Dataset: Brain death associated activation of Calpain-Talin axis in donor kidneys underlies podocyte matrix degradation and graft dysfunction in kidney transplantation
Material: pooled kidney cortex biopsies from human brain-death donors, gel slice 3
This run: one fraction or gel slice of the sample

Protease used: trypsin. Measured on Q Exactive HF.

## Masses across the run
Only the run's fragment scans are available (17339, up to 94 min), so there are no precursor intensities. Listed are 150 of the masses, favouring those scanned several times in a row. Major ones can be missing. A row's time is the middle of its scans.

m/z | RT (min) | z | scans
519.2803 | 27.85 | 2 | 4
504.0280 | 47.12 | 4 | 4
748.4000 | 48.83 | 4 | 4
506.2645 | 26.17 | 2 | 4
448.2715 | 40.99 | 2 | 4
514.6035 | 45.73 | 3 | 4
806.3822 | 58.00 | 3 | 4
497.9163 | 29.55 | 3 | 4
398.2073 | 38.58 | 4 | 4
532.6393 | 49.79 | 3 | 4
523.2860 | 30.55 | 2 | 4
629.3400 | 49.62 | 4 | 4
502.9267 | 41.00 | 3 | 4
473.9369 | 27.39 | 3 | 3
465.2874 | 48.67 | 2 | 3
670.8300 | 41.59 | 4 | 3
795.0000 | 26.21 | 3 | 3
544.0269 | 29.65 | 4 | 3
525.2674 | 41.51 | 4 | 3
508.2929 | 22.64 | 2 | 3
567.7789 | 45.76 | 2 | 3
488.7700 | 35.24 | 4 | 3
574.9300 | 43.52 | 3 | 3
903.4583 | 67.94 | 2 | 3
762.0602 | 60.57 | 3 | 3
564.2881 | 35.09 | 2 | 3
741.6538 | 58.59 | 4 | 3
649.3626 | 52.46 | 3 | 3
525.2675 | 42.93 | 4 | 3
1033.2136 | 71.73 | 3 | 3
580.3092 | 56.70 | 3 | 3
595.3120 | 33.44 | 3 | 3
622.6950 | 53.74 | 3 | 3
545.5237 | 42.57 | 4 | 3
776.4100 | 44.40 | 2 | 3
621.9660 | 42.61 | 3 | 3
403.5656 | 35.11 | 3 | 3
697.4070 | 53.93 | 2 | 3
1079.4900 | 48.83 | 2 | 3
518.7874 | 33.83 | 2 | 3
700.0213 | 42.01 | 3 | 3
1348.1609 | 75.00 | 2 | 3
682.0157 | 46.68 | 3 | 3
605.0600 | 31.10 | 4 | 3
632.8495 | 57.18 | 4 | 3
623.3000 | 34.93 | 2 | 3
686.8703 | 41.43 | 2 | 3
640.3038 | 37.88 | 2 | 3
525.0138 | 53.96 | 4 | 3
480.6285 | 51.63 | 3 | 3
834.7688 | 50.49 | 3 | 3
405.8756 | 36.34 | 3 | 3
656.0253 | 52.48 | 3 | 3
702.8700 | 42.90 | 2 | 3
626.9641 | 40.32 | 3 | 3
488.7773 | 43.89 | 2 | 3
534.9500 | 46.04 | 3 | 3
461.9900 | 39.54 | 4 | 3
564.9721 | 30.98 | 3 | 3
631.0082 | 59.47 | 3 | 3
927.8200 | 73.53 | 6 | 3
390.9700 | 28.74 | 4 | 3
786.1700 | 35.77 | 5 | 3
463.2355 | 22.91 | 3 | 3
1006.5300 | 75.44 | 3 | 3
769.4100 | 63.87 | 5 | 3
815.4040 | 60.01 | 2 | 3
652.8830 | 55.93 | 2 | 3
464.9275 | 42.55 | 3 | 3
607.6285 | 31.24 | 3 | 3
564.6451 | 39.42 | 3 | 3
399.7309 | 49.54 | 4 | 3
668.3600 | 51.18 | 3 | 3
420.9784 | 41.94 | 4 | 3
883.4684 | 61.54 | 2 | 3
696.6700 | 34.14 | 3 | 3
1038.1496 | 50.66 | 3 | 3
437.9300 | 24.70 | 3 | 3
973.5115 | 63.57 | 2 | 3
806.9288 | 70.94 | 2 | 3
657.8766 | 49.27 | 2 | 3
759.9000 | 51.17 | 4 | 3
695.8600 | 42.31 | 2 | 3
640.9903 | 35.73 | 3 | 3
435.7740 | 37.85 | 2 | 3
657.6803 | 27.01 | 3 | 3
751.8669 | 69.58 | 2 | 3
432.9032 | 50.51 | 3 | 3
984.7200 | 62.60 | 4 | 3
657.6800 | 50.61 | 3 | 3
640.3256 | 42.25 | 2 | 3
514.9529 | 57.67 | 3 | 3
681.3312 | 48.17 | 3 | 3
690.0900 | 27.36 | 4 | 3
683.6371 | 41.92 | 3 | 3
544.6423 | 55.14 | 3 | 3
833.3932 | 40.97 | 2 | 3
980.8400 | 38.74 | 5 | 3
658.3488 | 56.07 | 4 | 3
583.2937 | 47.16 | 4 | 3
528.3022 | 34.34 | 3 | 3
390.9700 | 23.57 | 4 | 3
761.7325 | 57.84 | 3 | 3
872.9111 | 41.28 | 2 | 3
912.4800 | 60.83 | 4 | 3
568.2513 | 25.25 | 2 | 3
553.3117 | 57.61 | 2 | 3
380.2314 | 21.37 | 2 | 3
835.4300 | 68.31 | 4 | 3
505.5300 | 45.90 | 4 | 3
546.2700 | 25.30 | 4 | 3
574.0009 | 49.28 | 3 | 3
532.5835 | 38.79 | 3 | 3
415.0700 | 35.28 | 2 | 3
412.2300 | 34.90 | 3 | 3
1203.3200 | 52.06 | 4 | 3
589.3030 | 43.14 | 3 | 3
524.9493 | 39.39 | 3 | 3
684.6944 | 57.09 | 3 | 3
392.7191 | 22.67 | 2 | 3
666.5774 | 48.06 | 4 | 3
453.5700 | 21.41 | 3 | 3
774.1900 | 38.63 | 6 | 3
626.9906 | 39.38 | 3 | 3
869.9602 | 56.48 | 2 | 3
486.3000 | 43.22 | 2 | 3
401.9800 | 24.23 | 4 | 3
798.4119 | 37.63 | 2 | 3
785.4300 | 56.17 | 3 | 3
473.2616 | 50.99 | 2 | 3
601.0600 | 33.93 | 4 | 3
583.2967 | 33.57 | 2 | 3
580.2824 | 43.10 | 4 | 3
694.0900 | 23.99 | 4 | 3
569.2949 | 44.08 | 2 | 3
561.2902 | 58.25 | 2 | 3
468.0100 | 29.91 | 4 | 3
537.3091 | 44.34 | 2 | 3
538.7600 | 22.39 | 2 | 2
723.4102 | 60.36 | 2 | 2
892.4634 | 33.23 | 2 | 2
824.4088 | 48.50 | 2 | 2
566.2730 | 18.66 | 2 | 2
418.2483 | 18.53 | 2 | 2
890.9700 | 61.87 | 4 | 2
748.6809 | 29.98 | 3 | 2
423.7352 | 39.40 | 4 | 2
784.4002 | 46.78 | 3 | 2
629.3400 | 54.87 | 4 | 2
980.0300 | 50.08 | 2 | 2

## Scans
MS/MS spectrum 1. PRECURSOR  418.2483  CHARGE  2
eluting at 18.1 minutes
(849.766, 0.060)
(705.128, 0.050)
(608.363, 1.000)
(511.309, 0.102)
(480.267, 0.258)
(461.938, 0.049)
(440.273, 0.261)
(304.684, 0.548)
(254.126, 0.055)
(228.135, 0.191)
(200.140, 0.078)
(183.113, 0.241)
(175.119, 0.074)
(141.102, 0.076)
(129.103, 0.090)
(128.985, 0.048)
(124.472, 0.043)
Annotation:
  440.27 y3 +HRK
  511.31 y4 +A
  608.36 y5 +P
  304.68 y5^2+
  228.14 b2 +IN
  129.10 y1-H2O
  200.14 a2
Putative peptide: INPAHRK
Posterior probability: 0.98
Competing matches: none close

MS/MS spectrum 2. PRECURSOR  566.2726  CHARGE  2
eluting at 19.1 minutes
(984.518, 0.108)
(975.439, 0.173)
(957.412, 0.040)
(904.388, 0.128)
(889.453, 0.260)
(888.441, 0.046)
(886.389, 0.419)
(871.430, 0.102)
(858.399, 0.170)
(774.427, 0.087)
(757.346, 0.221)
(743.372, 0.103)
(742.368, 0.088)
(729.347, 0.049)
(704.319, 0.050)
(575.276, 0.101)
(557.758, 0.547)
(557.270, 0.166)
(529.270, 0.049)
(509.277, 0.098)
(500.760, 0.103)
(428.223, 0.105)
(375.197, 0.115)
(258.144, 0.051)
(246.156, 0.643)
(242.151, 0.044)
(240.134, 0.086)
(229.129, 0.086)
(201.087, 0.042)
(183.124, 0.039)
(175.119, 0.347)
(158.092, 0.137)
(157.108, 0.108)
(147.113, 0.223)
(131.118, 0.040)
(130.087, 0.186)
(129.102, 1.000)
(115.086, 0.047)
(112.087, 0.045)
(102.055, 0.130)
Annotation:
  175.12 y1 +R
  246.16 y2 +A
  375.20 y3 +E
  575.28 y5 +AE
  704.32 y6 +E
  904.39 y8 +AE
  975.44 y9 +A
  428.22 b4
  557.27 b5 +E
  757.35 b7 +AE
  886.39 b8 +E
  957.41 b9 +A
  157.11 y1-H2O
  158.09 y1-NH3
  229.13 y2-NH3
  529.27 a5
  729.35 a7
  858.40 a8
  557.76 parent-NH3^2+
  201.09 int(AE)
  102.06 imm. E
  112.09 imm. R-NH3
Putative peptide: RAAEEAEEAR
Posterior probability: 0.99
Competing matches: none close

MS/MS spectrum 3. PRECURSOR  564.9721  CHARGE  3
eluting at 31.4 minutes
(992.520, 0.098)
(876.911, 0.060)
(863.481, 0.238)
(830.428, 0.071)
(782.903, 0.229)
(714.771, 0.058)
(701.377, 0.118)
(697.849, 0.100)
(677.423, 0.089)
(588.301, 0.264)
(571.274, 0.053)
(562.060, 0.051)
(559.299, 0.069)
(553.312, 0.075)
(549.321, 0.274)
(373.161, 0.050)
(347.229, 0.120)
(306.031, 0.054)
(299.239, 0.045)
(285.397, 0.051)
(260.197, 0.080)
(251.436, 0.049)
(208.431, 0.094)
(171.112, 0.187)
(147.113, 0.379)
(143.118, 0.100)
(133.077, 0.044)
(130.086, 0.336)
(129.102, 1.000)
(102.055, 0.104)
Annotation:
  147.11 y1 +K
  260.20 y2 +L
  347.23 y3 +S
  549.32 y5 +TT
  677.42 y6 +K
  863.48 y8 +GE
  992.52 y9 +E
  553.31 y10^2+ +L
  697.85 y13^2+ +SSD
  782.90 y15^2+ +GL
  588.30 b6
  701.38 b7 +L
  830.43 b8 +E
  129.10 y1-H2O
  130.09 y1-NH3
  571.27 b6-NH3
  559.30 parent-NH3^3+
  143.12 int(GL-CO)
  171.11 int(GL)
  102.06 imm. E
Putative peptide: KGLSSDLEGEKTTSLK
Posterior probability: 0.99
Competing matches: none close

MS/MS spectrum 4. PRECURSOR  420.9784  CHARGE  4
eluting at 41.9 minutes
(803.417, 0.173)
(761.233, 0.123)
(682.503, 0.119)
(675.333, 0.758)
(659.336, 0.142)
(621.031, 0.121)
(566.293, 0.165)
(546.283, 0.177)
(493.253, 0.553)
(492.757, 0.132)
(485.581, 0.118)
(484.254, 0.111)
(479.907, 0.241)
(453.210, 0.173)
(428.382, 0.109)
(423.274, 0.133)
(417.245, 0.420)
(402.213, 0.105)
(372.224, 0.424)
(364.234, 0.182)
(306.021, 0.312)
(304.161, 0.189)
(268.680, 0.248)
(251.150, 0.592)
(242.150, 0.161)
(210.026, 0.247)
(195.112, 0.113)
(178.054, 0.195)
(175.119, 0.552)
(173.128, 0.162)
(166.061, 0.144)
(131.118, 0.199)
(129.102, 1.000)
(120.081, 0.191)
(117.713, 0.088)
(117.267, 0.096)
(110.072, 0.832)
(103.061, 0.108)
Annotation:
  175.12 y1 +R
  304.16 y2 +E
  417.25 y3 +L
  546.28 y4 +E
  675.33 y5 +E
  803.42 y6 +K
  402.21 y6^2+
  659.34 y11^2+
  485.58 y12^3+ +H
  364.23 b3 +LLH
  492.76 y8-H2O^2+
  493.25 y8-NH3^2+
  251.15 int(LH)
  453.21 int(HSLD)
  110.07 imm. H
Putative peptide: LLHSLDQAKEELER
Posterior probability: 0.99
Competing matches: none close

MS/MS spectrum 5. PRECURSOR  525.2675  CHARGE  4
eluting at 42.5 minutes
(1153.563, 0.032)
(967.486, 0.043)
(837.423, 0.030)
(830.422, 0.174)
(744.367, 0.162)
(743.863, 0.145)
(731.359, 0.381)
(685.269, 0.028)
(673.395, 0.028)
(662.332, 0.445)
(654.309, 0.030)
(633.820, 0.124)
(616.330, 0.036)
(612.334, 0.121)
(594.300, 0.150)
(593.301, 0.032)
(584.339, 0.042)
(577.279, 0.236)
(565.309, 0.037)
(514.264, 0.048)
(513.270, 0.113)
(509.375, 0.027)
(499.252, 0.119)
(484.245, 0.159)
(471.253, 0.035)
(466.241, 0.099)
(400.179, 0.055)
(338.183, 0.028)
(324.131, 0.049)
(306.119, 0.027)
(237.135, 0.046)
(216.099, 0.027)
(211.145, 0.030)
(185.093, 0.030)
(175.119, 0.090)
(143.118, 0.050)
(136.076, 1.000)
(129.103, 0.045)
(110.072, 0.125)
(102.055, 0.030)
Annotation:
  175.12 y1 +R
  338.18 y2 +Y
  466.24 y3 +Q
  594.30 y4 +Q
  731.36 y5 +H
  830.42 y6 +V
  967.49 y7 +H
  484.25 y7^2+
  577.28 y9^2+ +GE
  633.82 y10^2+ +L
  662.33 y11^2+ +G
  743.86 y12^2+ +Y
  211.15 b2 +LP
  513.27 b5 +STN
  612.33 b6 +V
  744.37 b14-NH3^2+
  584.34 a6
  185.09 int(PS)
  216.10 int(TN)
  237.14 int(HV)
  306.12 int(GEH-H2O)
  324.13 int(GEH)
  499.25 int(PSTNV)
  102.06 imm. E
  110.07 imm. H
  136.08 imm. Y
Putative peptide: LPSTNVYGLGEHVHQQYR
Posterior probability: 0.99
Competing matches: none close

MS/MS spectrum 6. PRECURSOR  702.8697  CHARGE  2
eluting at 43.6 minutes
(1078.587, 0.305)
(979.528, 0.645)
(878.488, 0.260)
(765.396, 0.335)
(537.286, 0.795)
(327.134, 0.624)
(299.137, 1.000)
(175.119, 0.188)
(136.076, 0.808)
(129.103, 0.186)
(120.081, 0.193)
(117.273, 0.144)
Annotation:
  175.12 y1 +R
  537.29 y5
  765.40 y7 +ID
  878.49 y8 +I
  979.53 y9 +T
  1078.59 y10 +V
  327.13 b2 +YY
  299.14 a2
  136.08 imm. Y
Putative peptide: YYVTIIDAPGHR
Posterior probability: 0.99
Competing matches: none close

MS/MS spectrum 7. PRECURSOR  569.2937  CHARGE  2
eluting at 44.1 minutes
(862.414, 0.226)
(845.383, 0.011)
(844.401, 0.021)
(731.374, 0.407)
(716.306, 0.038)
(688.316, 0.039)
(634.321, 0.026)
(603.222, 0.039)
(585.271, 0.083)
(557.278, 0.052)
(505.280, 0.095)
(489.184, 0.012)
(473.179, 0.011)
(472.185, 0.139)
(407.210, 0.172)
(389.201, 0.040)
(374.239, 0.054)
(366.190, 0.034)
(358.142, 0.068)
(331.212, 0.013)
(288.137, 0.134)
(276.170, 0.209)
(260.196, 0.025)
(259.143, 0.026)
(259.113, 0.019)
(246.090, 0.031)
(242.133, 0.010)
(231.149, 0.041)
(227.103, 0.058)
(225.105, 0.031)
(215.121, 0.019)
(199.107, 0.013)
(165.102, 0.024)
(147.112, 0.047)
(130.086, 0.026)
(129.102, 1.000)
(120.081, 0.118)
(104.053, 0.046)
Annotation:
  147.11 y1 +K
  260.20 y2 +I
  374.24 y3 +N
  505.28 y4 +M
  634.32 y5 +E
  731.37 y6 +P
  366.19 y6^2+
  862.41 y7 +M
  276.17 b2 +FK
  407.21 b3 +M
  129.10 y1-H2O
  130.09 y1-NH3
  844.40 y7-H2O
  845.38 y7-NH3
  259.14 b2-NH3
  389.20 b3-H2O
  199.11 int(PE-CO)
  227.10 int(PE)
  246.09 int(MN)
  358.14 int(MPE)
  472.19 int(PEMN)
  489.18 int(MPEM)
  585.27 int(PEMNI)
  104.05 imm. M
  120.08 imm. F
Putative peptide: FKMPEMNIK
Posterior probability: 0.99
Competing matches: none close

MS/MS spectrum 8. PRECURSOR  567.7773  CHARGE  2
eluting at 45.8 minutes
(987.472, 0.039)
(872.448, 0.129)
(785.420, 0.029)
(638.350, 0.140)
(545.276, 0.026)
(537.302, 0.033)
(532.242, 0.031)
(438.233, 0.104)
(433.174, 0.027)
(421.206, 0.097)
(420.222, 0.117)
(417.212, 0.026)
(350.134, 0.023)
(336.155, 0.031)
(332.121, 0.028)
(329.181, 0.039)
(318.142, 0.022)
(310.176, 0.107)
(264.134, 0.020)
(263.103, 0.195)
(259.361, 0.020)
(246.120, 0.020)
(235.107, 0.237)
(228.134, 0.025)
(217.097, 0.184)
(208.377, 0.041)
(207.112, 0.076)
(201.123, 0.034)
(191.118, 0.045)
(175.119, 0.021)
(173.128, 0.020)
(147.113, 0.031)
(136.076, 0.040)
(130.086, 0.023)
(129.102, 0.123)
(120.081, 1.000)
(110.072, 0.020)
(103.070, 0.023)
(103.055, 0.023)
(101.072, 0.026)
Annotation:
  147.11 y1 +K
  310.18 y2 +Y
  438.23 y3 +Q
  537.30 y4 +V
  638.35 y5 +T
  785.42 y6 +F
  872.45 y7 +S
  987.47 y8 +D
  263.10 b2 +FD
  350.13 b3 +S
  129.10 y1-H2O
  130.09 y1-NH3
  420.22 y3-H2O
  421.21 y3-NH3
  332.12 b3-H2O
  235.11 a2
  173.13 int(TV-CO)
  201.12 int(TV)
  228.13 int(VQ)
  318.14 int(SFT-H2O)
  329.18 int(TVQ)
  336.16 int(SFT)
  101.07 imm. Q
  120.08 imm. F
  136.08 imm. Y
Putative peptide: FDSFTVQYK
Posterior probability: 0.99
Competing matches: none close

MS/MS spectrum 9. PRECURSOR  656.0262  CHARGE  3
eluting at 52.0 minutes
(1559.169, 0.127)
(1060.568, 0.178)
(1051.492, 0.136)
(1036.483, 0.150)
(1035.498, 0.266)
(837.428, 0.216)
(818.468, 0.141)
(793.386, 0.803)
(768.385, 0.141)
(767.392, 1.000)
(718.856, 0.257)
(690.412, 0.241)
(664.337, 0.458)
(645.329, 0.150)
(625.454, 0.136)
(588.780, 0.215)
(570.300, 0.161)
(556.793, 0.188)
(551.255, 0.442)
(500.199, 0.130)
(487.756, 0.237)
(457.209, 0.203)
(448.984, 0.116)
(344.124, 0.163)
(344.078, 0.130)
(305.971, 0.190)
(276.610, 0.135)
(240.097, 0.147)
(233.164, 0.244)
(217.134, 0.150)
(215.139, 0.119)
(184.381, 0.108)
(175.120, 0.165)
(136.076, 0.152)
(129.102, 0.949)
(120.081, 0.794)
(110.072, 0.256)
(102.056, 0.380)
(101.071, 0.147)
Annotation:
  690.41 y6
  818.47 y7 +Q
  551.26 b5
  664.34 b6 +L
  793.39 b7 +E
  1035.50 b9 +IE
  129.10 y1-H2O
  837.43 b15-H2O^2+
  101.07 imm. Q
  102.06 imm. E
  110.07 imm. H
Putative peptide: HGVQELEIELQSQLSKK
Posterior probability: 0.90
Competing matches: none close

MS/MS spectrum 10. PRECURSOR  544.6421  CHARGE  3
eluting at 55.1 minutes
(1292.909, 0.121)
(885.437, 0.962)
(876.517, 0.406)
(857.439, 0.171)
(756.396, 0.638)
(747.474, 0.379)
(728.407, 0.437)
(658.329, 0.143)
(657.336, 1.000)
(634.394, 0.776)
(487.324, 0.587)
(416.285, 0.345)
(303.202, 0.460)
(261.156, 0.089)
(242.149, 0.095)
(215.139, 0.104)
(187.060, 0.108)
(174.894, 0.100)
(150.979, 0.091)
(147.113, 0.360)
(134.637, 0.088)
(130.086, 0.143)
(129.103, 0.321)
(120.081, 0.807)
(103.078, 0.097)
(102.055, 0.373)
Annotation:
  147.11 y1 +K
  303.20 y3 +GV
  416.29 y4 +I
  487.32 y5 +A
  634.39 y6 +F
  747.47 y7 +L
  876.52 y8 +E
  657.34 b6
  756.40 b7 +V
  885.44 b8 +E
  129.10 y1-H2O
  130.09 y1-NH3
  728.41 a7
  857.44 a8
  242.15 int(AIG)
  102.06 imm. E
  120.08 imm. F
Putative peptide: NLRESGVELFAIGVK
Posterior probability: 0.99
Competing matches: none close

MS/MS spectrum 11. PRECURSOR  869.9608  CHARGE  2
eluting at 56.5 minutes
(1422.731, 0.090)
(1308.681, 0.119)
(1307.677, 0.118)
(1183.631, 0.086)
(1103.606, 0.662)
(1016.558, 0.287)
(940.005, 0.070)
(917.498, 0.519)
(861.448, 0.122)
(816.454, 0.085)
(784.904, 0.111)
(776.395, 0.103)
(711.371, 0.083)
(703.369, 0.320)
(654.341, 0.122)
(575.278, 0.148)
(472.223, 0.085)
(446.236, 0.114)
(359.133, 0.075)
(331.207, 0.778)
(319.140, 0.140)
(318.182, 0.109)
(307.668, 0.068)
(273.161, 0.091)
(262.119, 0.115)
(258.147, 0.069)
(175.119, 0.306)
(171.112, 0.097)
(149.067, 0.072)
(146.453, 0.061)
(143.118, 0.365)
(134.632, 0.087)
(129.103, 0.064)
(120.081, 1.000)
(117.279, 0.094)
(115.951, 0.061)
Annotation:
  175.12 y1 +R
  331.21 y3 +GV
  446.24 y4 +D
  575.28 y5 +E
  703.37 y6 +K
  816.45 y7 +L
  917.50 y8 +T
  1016.56 y9 +V
  1103.61 y10 +S
  1307.68 y12 +GF
  654.34 y12^2+
  711.37 y13^2+ +N
  784.90 y14^2+ +F
  171.11 b2 +GI
  318.18 b3 +F
  776.40 y14-NH3^2+
  472.22 b5-NH3
  143.12 a2
  861.45 parent-NH3^2+
  262.12 int(FN)
  319.14 int(FNG)
  120.08 imm. F
  1308.68 y12 isotope
Putative peptide: GIFNGFSVTLKEDGVR
Posterior probability: 0.99
Competing matches: none close

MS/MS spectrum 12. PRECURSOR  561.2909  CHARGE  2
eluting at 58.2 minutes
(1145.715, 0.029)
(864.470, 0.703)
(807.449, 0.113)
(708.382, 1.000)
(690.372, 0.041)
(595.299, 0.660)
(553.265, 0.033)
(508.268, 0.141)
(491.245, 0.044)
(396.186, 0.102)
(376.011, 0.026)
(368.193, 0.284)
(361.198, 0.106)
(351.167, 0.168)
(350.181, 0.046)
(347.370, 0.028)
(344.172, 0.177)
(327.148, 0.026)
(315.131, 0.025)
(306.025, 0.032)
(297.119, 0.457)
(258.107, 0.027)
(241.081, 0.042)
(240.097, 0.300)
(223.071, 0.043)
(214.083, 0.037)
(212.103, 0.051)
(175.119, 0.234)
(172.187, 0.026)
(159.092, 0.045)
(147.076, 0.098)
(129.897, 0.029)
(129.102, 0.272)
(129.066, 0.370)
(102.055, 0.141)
Annotation:
  175.12 y1 +R
  361.20 y2 +W
  508.27 y3 +F
  595.30 y4 +S
  708.38 y5 +L
  807.45 y6 +V
  864.47 y7 +G
  258.11 b2 +EQ
  315.13 b3 +G
  344.17 y2-NH3
  491.25 y3-NH3
  690.37 y5-H2O
  240.10 b2-H2O
  241.08 b2-NH3
  297.12 b3-H2O
  396.19 b4-H2O
  102.06 a1
  159.09 imm. W
Putative peptide: EQGVLSFWR
Posterior probability: 0.99
Competing matches: none close

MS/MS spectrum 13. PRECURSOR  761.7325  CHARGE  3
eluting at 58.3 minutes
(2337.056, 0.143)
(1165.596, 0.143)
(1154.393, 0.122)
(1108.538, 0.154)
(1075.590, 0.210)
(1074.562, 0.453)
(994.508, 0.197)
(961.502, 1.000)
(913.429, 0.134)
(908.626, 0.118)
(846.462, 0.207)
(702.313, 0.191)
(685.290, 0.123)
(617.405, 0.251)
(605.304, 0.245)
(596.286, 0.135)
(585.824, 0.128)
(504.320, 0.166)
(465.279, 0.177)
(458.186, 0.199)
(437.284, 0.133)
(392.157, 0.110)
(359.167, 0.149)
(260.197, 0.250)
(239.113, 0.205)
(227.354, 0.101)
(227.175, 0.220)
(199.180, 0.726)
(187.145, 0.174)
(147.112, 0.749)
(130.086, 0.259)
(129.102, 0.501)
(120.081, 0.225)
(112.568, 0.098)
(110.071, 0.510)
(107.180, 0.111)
Annotation:
  147.11 y1 +K
  260.20 y2 +I
  187.15 y3^2+ +L
  504.32 y4 +M
  617.41 y5 +I
  846.46 y7 +ND
  961.50 y8 +D
  227.18 b2 +II
  465.28 b4 +TH
  994.51 b9
  1108.54 b10 +N
  605.30 b11^2+ +T
  129.10 y1-H2O
  130.09 y1-NH3
  199.18 a2
  437.28 a4
  239.11 int(TH)
  458.19 int(LDND)
  110.07 imm. H
  120.08 imm. F
Putative peptide: IITHPNFNGNTLDNDIMLIK
Posterior probability: 0.99
Competing matches: none close

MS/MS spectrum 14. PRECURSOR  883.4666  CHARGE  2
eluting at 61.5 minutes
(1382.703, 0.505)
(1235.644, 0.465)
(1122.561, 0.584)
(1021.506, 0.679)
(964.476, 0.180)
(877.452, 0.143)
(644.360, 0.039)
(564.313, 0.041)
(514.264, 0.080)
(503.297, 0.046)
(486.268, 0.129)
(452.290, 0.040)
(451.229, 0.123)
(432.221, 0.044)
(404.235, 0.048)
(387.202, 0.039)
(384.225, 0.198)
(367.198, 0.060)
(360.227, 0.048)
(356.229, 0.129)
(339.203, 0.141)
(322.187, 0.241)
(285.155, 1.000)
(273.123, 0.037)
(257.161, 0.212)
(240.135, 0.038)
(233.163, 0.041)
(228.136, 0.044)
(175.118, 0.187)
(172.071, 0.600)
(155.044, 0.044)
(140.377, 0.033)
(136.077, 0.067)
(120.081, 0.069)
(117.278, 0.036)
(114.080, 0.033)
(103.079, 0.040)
Annotation:
  175.12 y1 +R
  322.19 y2 +F
  451.23 y3 +E
  564.31 y4 +I
  877.45 y7 +AQN
  964.48 y8 +S
  1021.51 y9 +G
  1122.56 y10 +T
  1235.64 y11 +L
  1382.70 y12 +F
  172.07 b2 +GN
  285.16 b3 +L
  384.23 b4 +V
  155.04 b2-NH3
  367.20 b4-NH3
  514.26 b5-NH3
  257.16 a3
  356.23 a4
  228.14 int(NL)
  360.23 int(LVF)
  120.08 imm. F
Putative peptide: GNLVFLTGSAQNIEFR
Posterior probability: 0.99
Competing matches: none close

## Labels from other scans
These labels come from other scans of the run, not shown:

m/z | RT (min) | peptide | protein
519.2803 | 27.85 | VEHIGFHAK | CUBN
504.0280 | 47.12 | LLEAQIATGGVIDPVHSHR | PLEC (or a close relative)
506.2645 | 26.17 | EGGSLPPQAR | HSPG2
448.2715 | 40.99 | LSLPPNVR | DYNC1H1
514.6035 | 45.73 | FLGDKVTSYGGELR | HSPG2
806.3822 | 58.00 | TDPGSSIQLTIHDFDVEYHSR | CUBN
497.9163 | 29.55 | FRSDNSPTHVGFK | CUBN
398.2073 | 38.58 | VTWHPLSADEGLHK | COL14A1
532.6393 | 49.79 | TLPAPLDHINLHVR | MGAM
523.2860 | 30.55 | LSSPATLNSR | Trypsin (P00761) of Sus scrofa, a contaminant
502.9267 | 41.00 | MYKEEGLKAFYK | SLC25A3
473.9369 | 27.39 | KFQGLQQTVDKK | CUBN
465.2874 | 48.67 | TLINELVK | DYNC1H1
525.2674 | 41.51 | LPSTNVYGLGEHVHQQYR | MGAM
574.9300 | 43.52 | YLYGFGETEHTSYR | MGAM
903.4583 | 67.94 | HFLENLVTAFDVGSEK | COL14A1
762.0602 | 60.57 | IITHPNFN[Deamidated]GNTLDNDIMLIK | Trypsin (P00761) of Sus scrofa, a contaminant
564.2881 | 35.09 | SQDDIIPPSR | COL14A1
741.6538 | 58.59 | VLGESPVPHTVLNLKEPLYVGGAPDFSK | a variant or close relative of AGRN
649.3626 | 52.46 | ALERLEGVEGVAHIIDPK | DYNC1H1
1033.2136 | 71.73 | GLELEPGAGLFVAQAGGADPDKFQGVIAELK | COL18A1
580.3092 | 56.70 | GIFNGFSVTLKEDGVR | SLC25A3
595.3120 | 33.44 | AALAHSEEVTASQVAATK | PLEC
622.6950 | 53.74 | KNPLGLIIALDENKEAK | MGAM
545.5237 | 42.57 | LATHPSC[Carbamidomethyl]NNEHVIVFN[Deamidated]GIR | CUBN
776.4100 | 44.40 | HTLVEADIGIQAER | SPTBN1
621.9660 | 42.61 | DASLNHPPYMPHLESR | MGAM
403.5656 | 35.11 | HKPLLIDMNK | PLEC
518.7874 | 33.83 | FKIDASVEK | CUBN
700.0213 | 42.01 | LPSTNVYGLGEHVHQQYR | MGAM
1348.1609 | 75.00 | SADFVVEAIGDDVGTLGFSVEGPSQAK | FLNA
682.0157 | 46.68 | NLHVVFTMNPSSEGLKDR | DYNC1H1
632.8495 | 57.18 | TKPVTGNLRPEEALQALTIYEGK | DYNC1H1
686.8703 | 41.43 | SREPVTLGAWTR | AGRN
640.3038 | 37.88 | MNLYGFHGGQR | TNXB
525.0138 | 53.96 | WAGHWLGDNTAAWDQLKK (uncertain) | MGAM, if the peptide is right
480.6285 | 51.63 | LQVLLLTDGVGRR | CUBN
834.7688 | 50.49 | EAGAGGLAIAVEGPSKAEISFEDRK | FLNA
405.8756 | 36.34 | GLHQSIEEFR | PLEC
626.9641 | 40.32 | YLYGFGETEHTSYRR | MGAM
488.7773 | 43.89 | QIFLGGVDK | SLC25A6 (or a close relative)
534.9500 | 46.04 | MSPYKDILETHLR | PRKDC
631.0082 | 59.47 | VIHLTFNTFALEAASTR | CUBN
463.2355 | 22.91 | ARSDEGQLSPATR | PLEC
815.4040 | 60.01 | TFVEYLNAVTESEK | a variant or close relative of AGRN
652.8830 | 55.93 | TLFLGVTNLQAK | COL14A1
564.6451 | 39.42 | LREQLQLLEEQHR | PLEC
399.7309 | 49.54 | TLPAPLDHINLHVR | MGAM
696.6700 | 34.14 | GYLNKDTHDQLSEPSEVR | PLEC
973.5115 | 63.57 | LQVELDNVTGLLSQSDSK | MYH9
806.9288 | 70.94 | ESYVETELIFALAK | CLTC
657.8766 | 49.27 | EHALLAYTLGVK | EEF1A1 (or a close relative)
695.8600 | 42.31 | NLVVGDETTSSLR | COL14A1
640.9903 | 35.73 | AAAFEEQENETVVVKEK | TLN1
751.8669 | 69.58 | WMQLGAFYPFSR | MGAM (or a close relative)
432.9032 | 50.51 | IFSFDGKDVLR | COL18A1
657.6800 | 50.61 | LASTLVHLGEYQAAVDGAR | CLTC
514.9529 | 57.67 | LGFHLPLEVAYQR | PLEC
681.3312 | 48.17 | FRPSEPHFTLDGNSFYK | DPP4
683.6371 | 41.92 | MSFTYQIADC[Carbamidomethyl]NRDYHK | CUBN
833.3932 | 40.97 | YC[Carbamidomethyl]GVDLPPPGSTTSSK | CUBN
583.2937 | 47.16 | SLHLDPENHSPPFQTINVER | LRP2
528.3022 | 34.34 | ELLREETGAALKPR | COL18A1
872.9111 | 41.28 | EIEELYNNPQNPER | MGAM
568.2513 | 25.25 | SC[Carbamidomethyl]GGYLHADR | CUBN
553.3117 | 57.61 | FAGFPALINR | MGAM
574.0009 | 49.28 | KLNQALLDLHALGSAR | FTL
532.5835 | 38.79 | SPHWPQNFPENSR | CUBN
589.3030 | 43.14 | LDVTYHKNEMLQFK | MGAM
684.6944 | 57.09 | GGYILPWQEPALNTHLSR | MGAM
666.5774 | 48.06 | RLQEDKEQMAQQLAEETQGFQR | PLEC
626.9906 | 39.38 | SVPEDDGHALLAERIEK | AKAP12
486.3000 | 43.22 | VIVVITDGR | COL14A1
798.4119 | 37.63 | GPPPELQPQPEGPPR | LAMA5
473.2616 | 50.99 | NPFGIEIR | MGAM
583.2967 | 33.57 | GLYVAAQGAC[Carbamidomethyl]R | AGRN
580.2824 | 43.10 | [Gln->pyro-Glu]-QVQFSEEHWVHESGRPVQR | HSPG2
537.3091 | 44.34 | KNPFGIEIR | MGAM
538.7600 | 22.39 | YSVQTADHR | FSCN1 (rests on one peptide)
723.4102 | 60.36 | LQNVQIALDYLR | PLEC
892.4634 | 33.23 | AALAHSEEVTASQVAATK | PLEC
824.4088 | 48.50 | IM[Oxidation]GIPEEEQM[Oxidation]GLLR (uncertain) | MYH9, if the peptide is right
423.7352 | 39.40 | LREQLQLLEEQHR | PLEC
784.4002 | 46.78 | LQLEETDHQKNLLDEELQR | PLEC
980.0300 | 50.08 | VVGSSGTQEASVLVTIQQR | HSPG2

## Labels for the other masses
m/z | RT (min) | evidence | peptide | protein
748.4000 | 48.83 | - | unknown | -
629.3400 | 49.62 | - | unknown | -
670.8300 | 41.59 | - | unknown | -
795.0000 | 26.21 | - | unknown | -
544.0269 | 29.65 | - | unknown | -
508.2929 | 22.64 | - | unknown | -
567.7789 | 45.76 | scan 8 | FDSFTVQYK | TNXB
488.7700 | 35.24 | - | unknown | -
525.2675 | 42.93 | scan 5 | LPSTNVYGLGEHVHQQYR | MGAM
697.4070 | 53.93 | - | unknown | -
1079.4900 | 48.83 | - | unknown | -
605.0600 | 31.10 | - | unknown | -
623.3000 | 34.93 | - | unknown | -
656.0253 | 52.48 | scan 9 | HGVQELEIELQSQLSKK | KRT9 (or a close relative), a contaminant
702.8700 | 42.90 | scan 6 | YYVTIIDAPGHR | EEF1A1 (or a close relative)
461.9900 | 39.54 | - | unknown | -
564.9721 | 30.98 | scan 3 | KGLSSDLEGEKTTSLK | AKAP12
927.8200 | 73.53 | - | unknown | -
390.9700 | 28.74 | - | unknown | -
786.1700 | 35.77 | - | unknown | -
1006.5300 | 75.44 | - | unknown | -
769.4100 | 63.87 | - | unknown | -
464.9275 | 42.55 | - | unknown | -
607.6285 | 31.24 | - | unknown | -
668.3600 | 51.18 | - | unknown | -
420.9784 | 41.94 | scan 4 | LLHSLDQAKEELER | LAMA5
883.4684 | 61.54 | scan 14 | GNLVFLTGSAQNIEFR | CUBN
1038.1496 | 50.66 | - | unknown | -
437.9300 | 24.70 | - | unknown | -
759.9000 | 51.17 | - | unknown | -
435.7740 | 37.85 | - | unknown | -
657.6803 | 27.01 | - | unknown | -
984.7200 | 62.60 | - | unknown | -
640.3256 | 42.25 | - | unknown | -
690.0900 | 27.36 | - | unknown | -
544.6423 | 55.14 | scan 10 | NLRESGVELFAIGVK | COL14A1
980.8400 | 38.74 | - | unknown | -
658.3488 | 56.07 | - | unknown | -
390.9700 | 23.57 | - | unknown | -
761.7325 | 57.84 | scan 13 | IITHPNFNGNTLDNDIMLIK | Trypsin (P00761) of Sus scrofa, a contaminant
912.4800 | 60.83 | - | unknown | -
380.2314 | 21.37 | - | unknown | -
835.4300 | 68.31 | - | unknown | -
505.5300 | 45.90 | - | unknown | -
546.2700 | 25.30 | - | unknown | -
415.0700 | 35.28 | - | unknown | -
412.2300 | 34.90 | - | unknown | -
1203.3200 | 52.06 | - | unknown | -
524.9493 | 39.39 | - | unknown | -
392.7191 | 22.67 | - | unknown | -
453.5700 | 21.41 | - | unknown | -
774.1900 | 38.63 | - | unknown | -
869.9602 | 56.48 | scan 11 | GIFNGFSVTLKEDGVR | SLC25A3
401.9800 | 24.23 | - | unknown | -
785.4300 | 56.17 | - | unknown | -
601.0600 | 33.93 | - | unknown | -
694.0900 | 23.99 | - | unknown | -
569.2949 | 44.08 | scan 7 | FKMPEMNIK | AHNAK
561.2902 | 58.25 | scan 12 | EQGVLSFWR | SLC25A6 (or a close relative)
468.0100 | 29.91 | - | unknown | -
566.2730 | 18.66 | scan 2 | RAAEEAEEAR | PLEC
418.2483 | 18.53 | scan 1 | INPAHRK | DYNC1H1
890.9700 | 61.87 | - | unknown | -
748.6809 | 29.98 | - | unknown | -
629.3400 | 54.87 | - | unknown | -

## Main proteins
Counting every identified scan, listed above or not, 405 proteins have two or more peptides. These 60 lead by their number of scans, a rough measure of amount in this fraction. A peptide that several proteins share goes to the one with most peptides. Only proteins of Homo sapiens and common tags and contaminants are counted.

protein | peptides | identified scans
Plectin (PLEC, Q15149) | 329 | 451
Cytoplasmic dynein 1 heavy chain 1 (DYNC1H1, Q14204) | 178 | 235
Cubilin (CUBN, O60494) | 94 | 180
Neuroblast differentiation-associated protein AHNAK (AHNAK, Q09666) | 133 | 168
DNA-dependent protein kinase catalytic subunit (PRKDC, P78527) | 119 | 141
Maltase-glucoamylase (MGAM, O43451) | 62 | 135
Basement membrane-specific heparan sulfate proteoglycan core protein (HSPG2, P98160) | 84 | 124
Low-density lipoprotein receptor-related protein 2 (LRP2, P98164) | 86 | 115
Clathrin heavy chain 1 (CLTC, Q00610) | 74 | 115
Collagen alpha-1(XIV) chain (COL14A1, Q05707) | 66 | 115
Collagen alpha-1(XII) chain (COL12A1, Q99715) | 87 | 104
Utrophin (UTRN, P46939) | 87 | 104
Filamin-B (FLNB, O75369) | 81 | 99
Myosin-9 (MYH9, P35579) | 79 | 99
Filamin-A (FLNA, P21333) | 76 | 98
Tenascin-X (TNXB, P22105) | 70 | 87
Agrin (AGRN, O00468) | 57 | 81
Lipopolysaccharide-responsive and beige-like anchor protein (LRBA, P50851) | 68 | 79
Spectrin beta chain, non-erythrocytic 1 (SPTBN1, Q01082) | 64 | 74
NAD(P) transhydrogenase, mitochondrial (NNT, Q13423) | 52 | 71
Talin-1 (TLN1, Q9Y490) | 60 | 68
Nesprin-2 (SYNE2, Q8WXH0) | 63 | 64
Collagen alpha-3(VI) chain (COL6A3, P12111) | 56 | 61
Spectrin alpha chain, non-erythrocytic 1 (SPTAN1, Q13813) | 53 | 61
A-kinase anchor protein 12 (AKAP12, Q02952) | 44 | 57
E3 ubiquitin-protein ligase HUWE1 (HUWE1, Q7Z6Z7) | 52 | 54
Laminin subunit alpha-5 (LAMA5, O15230) | 48 | 54
Intermembrane lipid transfer protein VPS13C (VPS13C, Q709C8) | 49 | 53
Golgin subfamily B member 1 (GOLGB1, Q14789) | 48 | 53
Microtubule-actin cross-linking factor 1, isoforms 1/2/3/4/5 (MACF1, Q9UPN3) | 47 | 47
Collagen alpha-1(XVIII) chain (COL18A1, P39060) | 24 | 47
Epiplakin (EPPK1, P58107) | 39 | 44
Sodium/potassium-transporting ATPase subunit alpha-1 (ATP1A1, P05023) | 34 | 44
Coatomer subunit alpha (COPA, P53621) | 37 | 40
E3 SUMO-protein ligase RanBP2 (RANBP2, P49792) | 36 | 38
Keratin, type II cytoskeletal 1 (KRT1, P04264), a common contaminant | 29 | 38
ADP/ATP translocase 3 (SLC25A6, P12236) | 22 | 37
Alpha-2-macroglobulin (A2M, P01023) | 32 | 36
Solute carrier family 25 member 3 (SLC25A3, Q00325) | 20 | 35
Huntingtin (HTT, P42858) | 34 | 34
Dipeptidyl peptidase 4 (DPP4, P27487) | 25 | 33
Myosin-10 (MYH10, P35580) | 29 | 32
Cation-independent mannose-6-phosphate receptor (IGF2R, P11717) | 27 | 28
Inter-alpha-trypsin inhibitor heavy chain H5 (ITIH5, Q86UX2) | 21 | 26
Solute carrier family 12 member 1 (SLC12A1, Q13621) | 21 | 26
E3 ubiquitin-protein ligase RNF213 (RNF213, Q63HN8) | 23 | 23
Nucleoprotein TPR (TPR, P12270) | 22 | 23
Pre-mRNA-processing-splicing factor 8 (PRPF8, Q6P2Q9) | 22 | 22
E3 ubiquitin-protein ligase UBR4 (UBR4, Q5T4S7) | 22 | 22
Fibronectin (FN1, P02751) | 22 | 22
Intermembrane lipid transfer protein VPS13A (VPS13A, Q96RL7) | 22 | 22
Desmoplakin (DSP, P15924) | 21 | 22
Laminin subunit alpha-1 (LAMA1, P25391) | 19 | 20
Trifunctional enzyme subunit alpha, mitochondrial (HADHA, P40939) | 18 | 20
Albumin (ALB, P02768) | 18 | 20
Fermitin family homolog 2 (FERMT2, Q96AC1) | 18 | 20
Phosphoenolpyruvate carboxykinase [GTP], mitochondrial (PCK2, Q16822) | 16 | 20
Pyruvate kinase PKM (PKM, P14618) | 16 | 20
A-kinase anchor protein 9 (AKAP9, Q99996) | 19 | 19
Apolipoprotein B-100 (APOB, P04114) | 18 | 19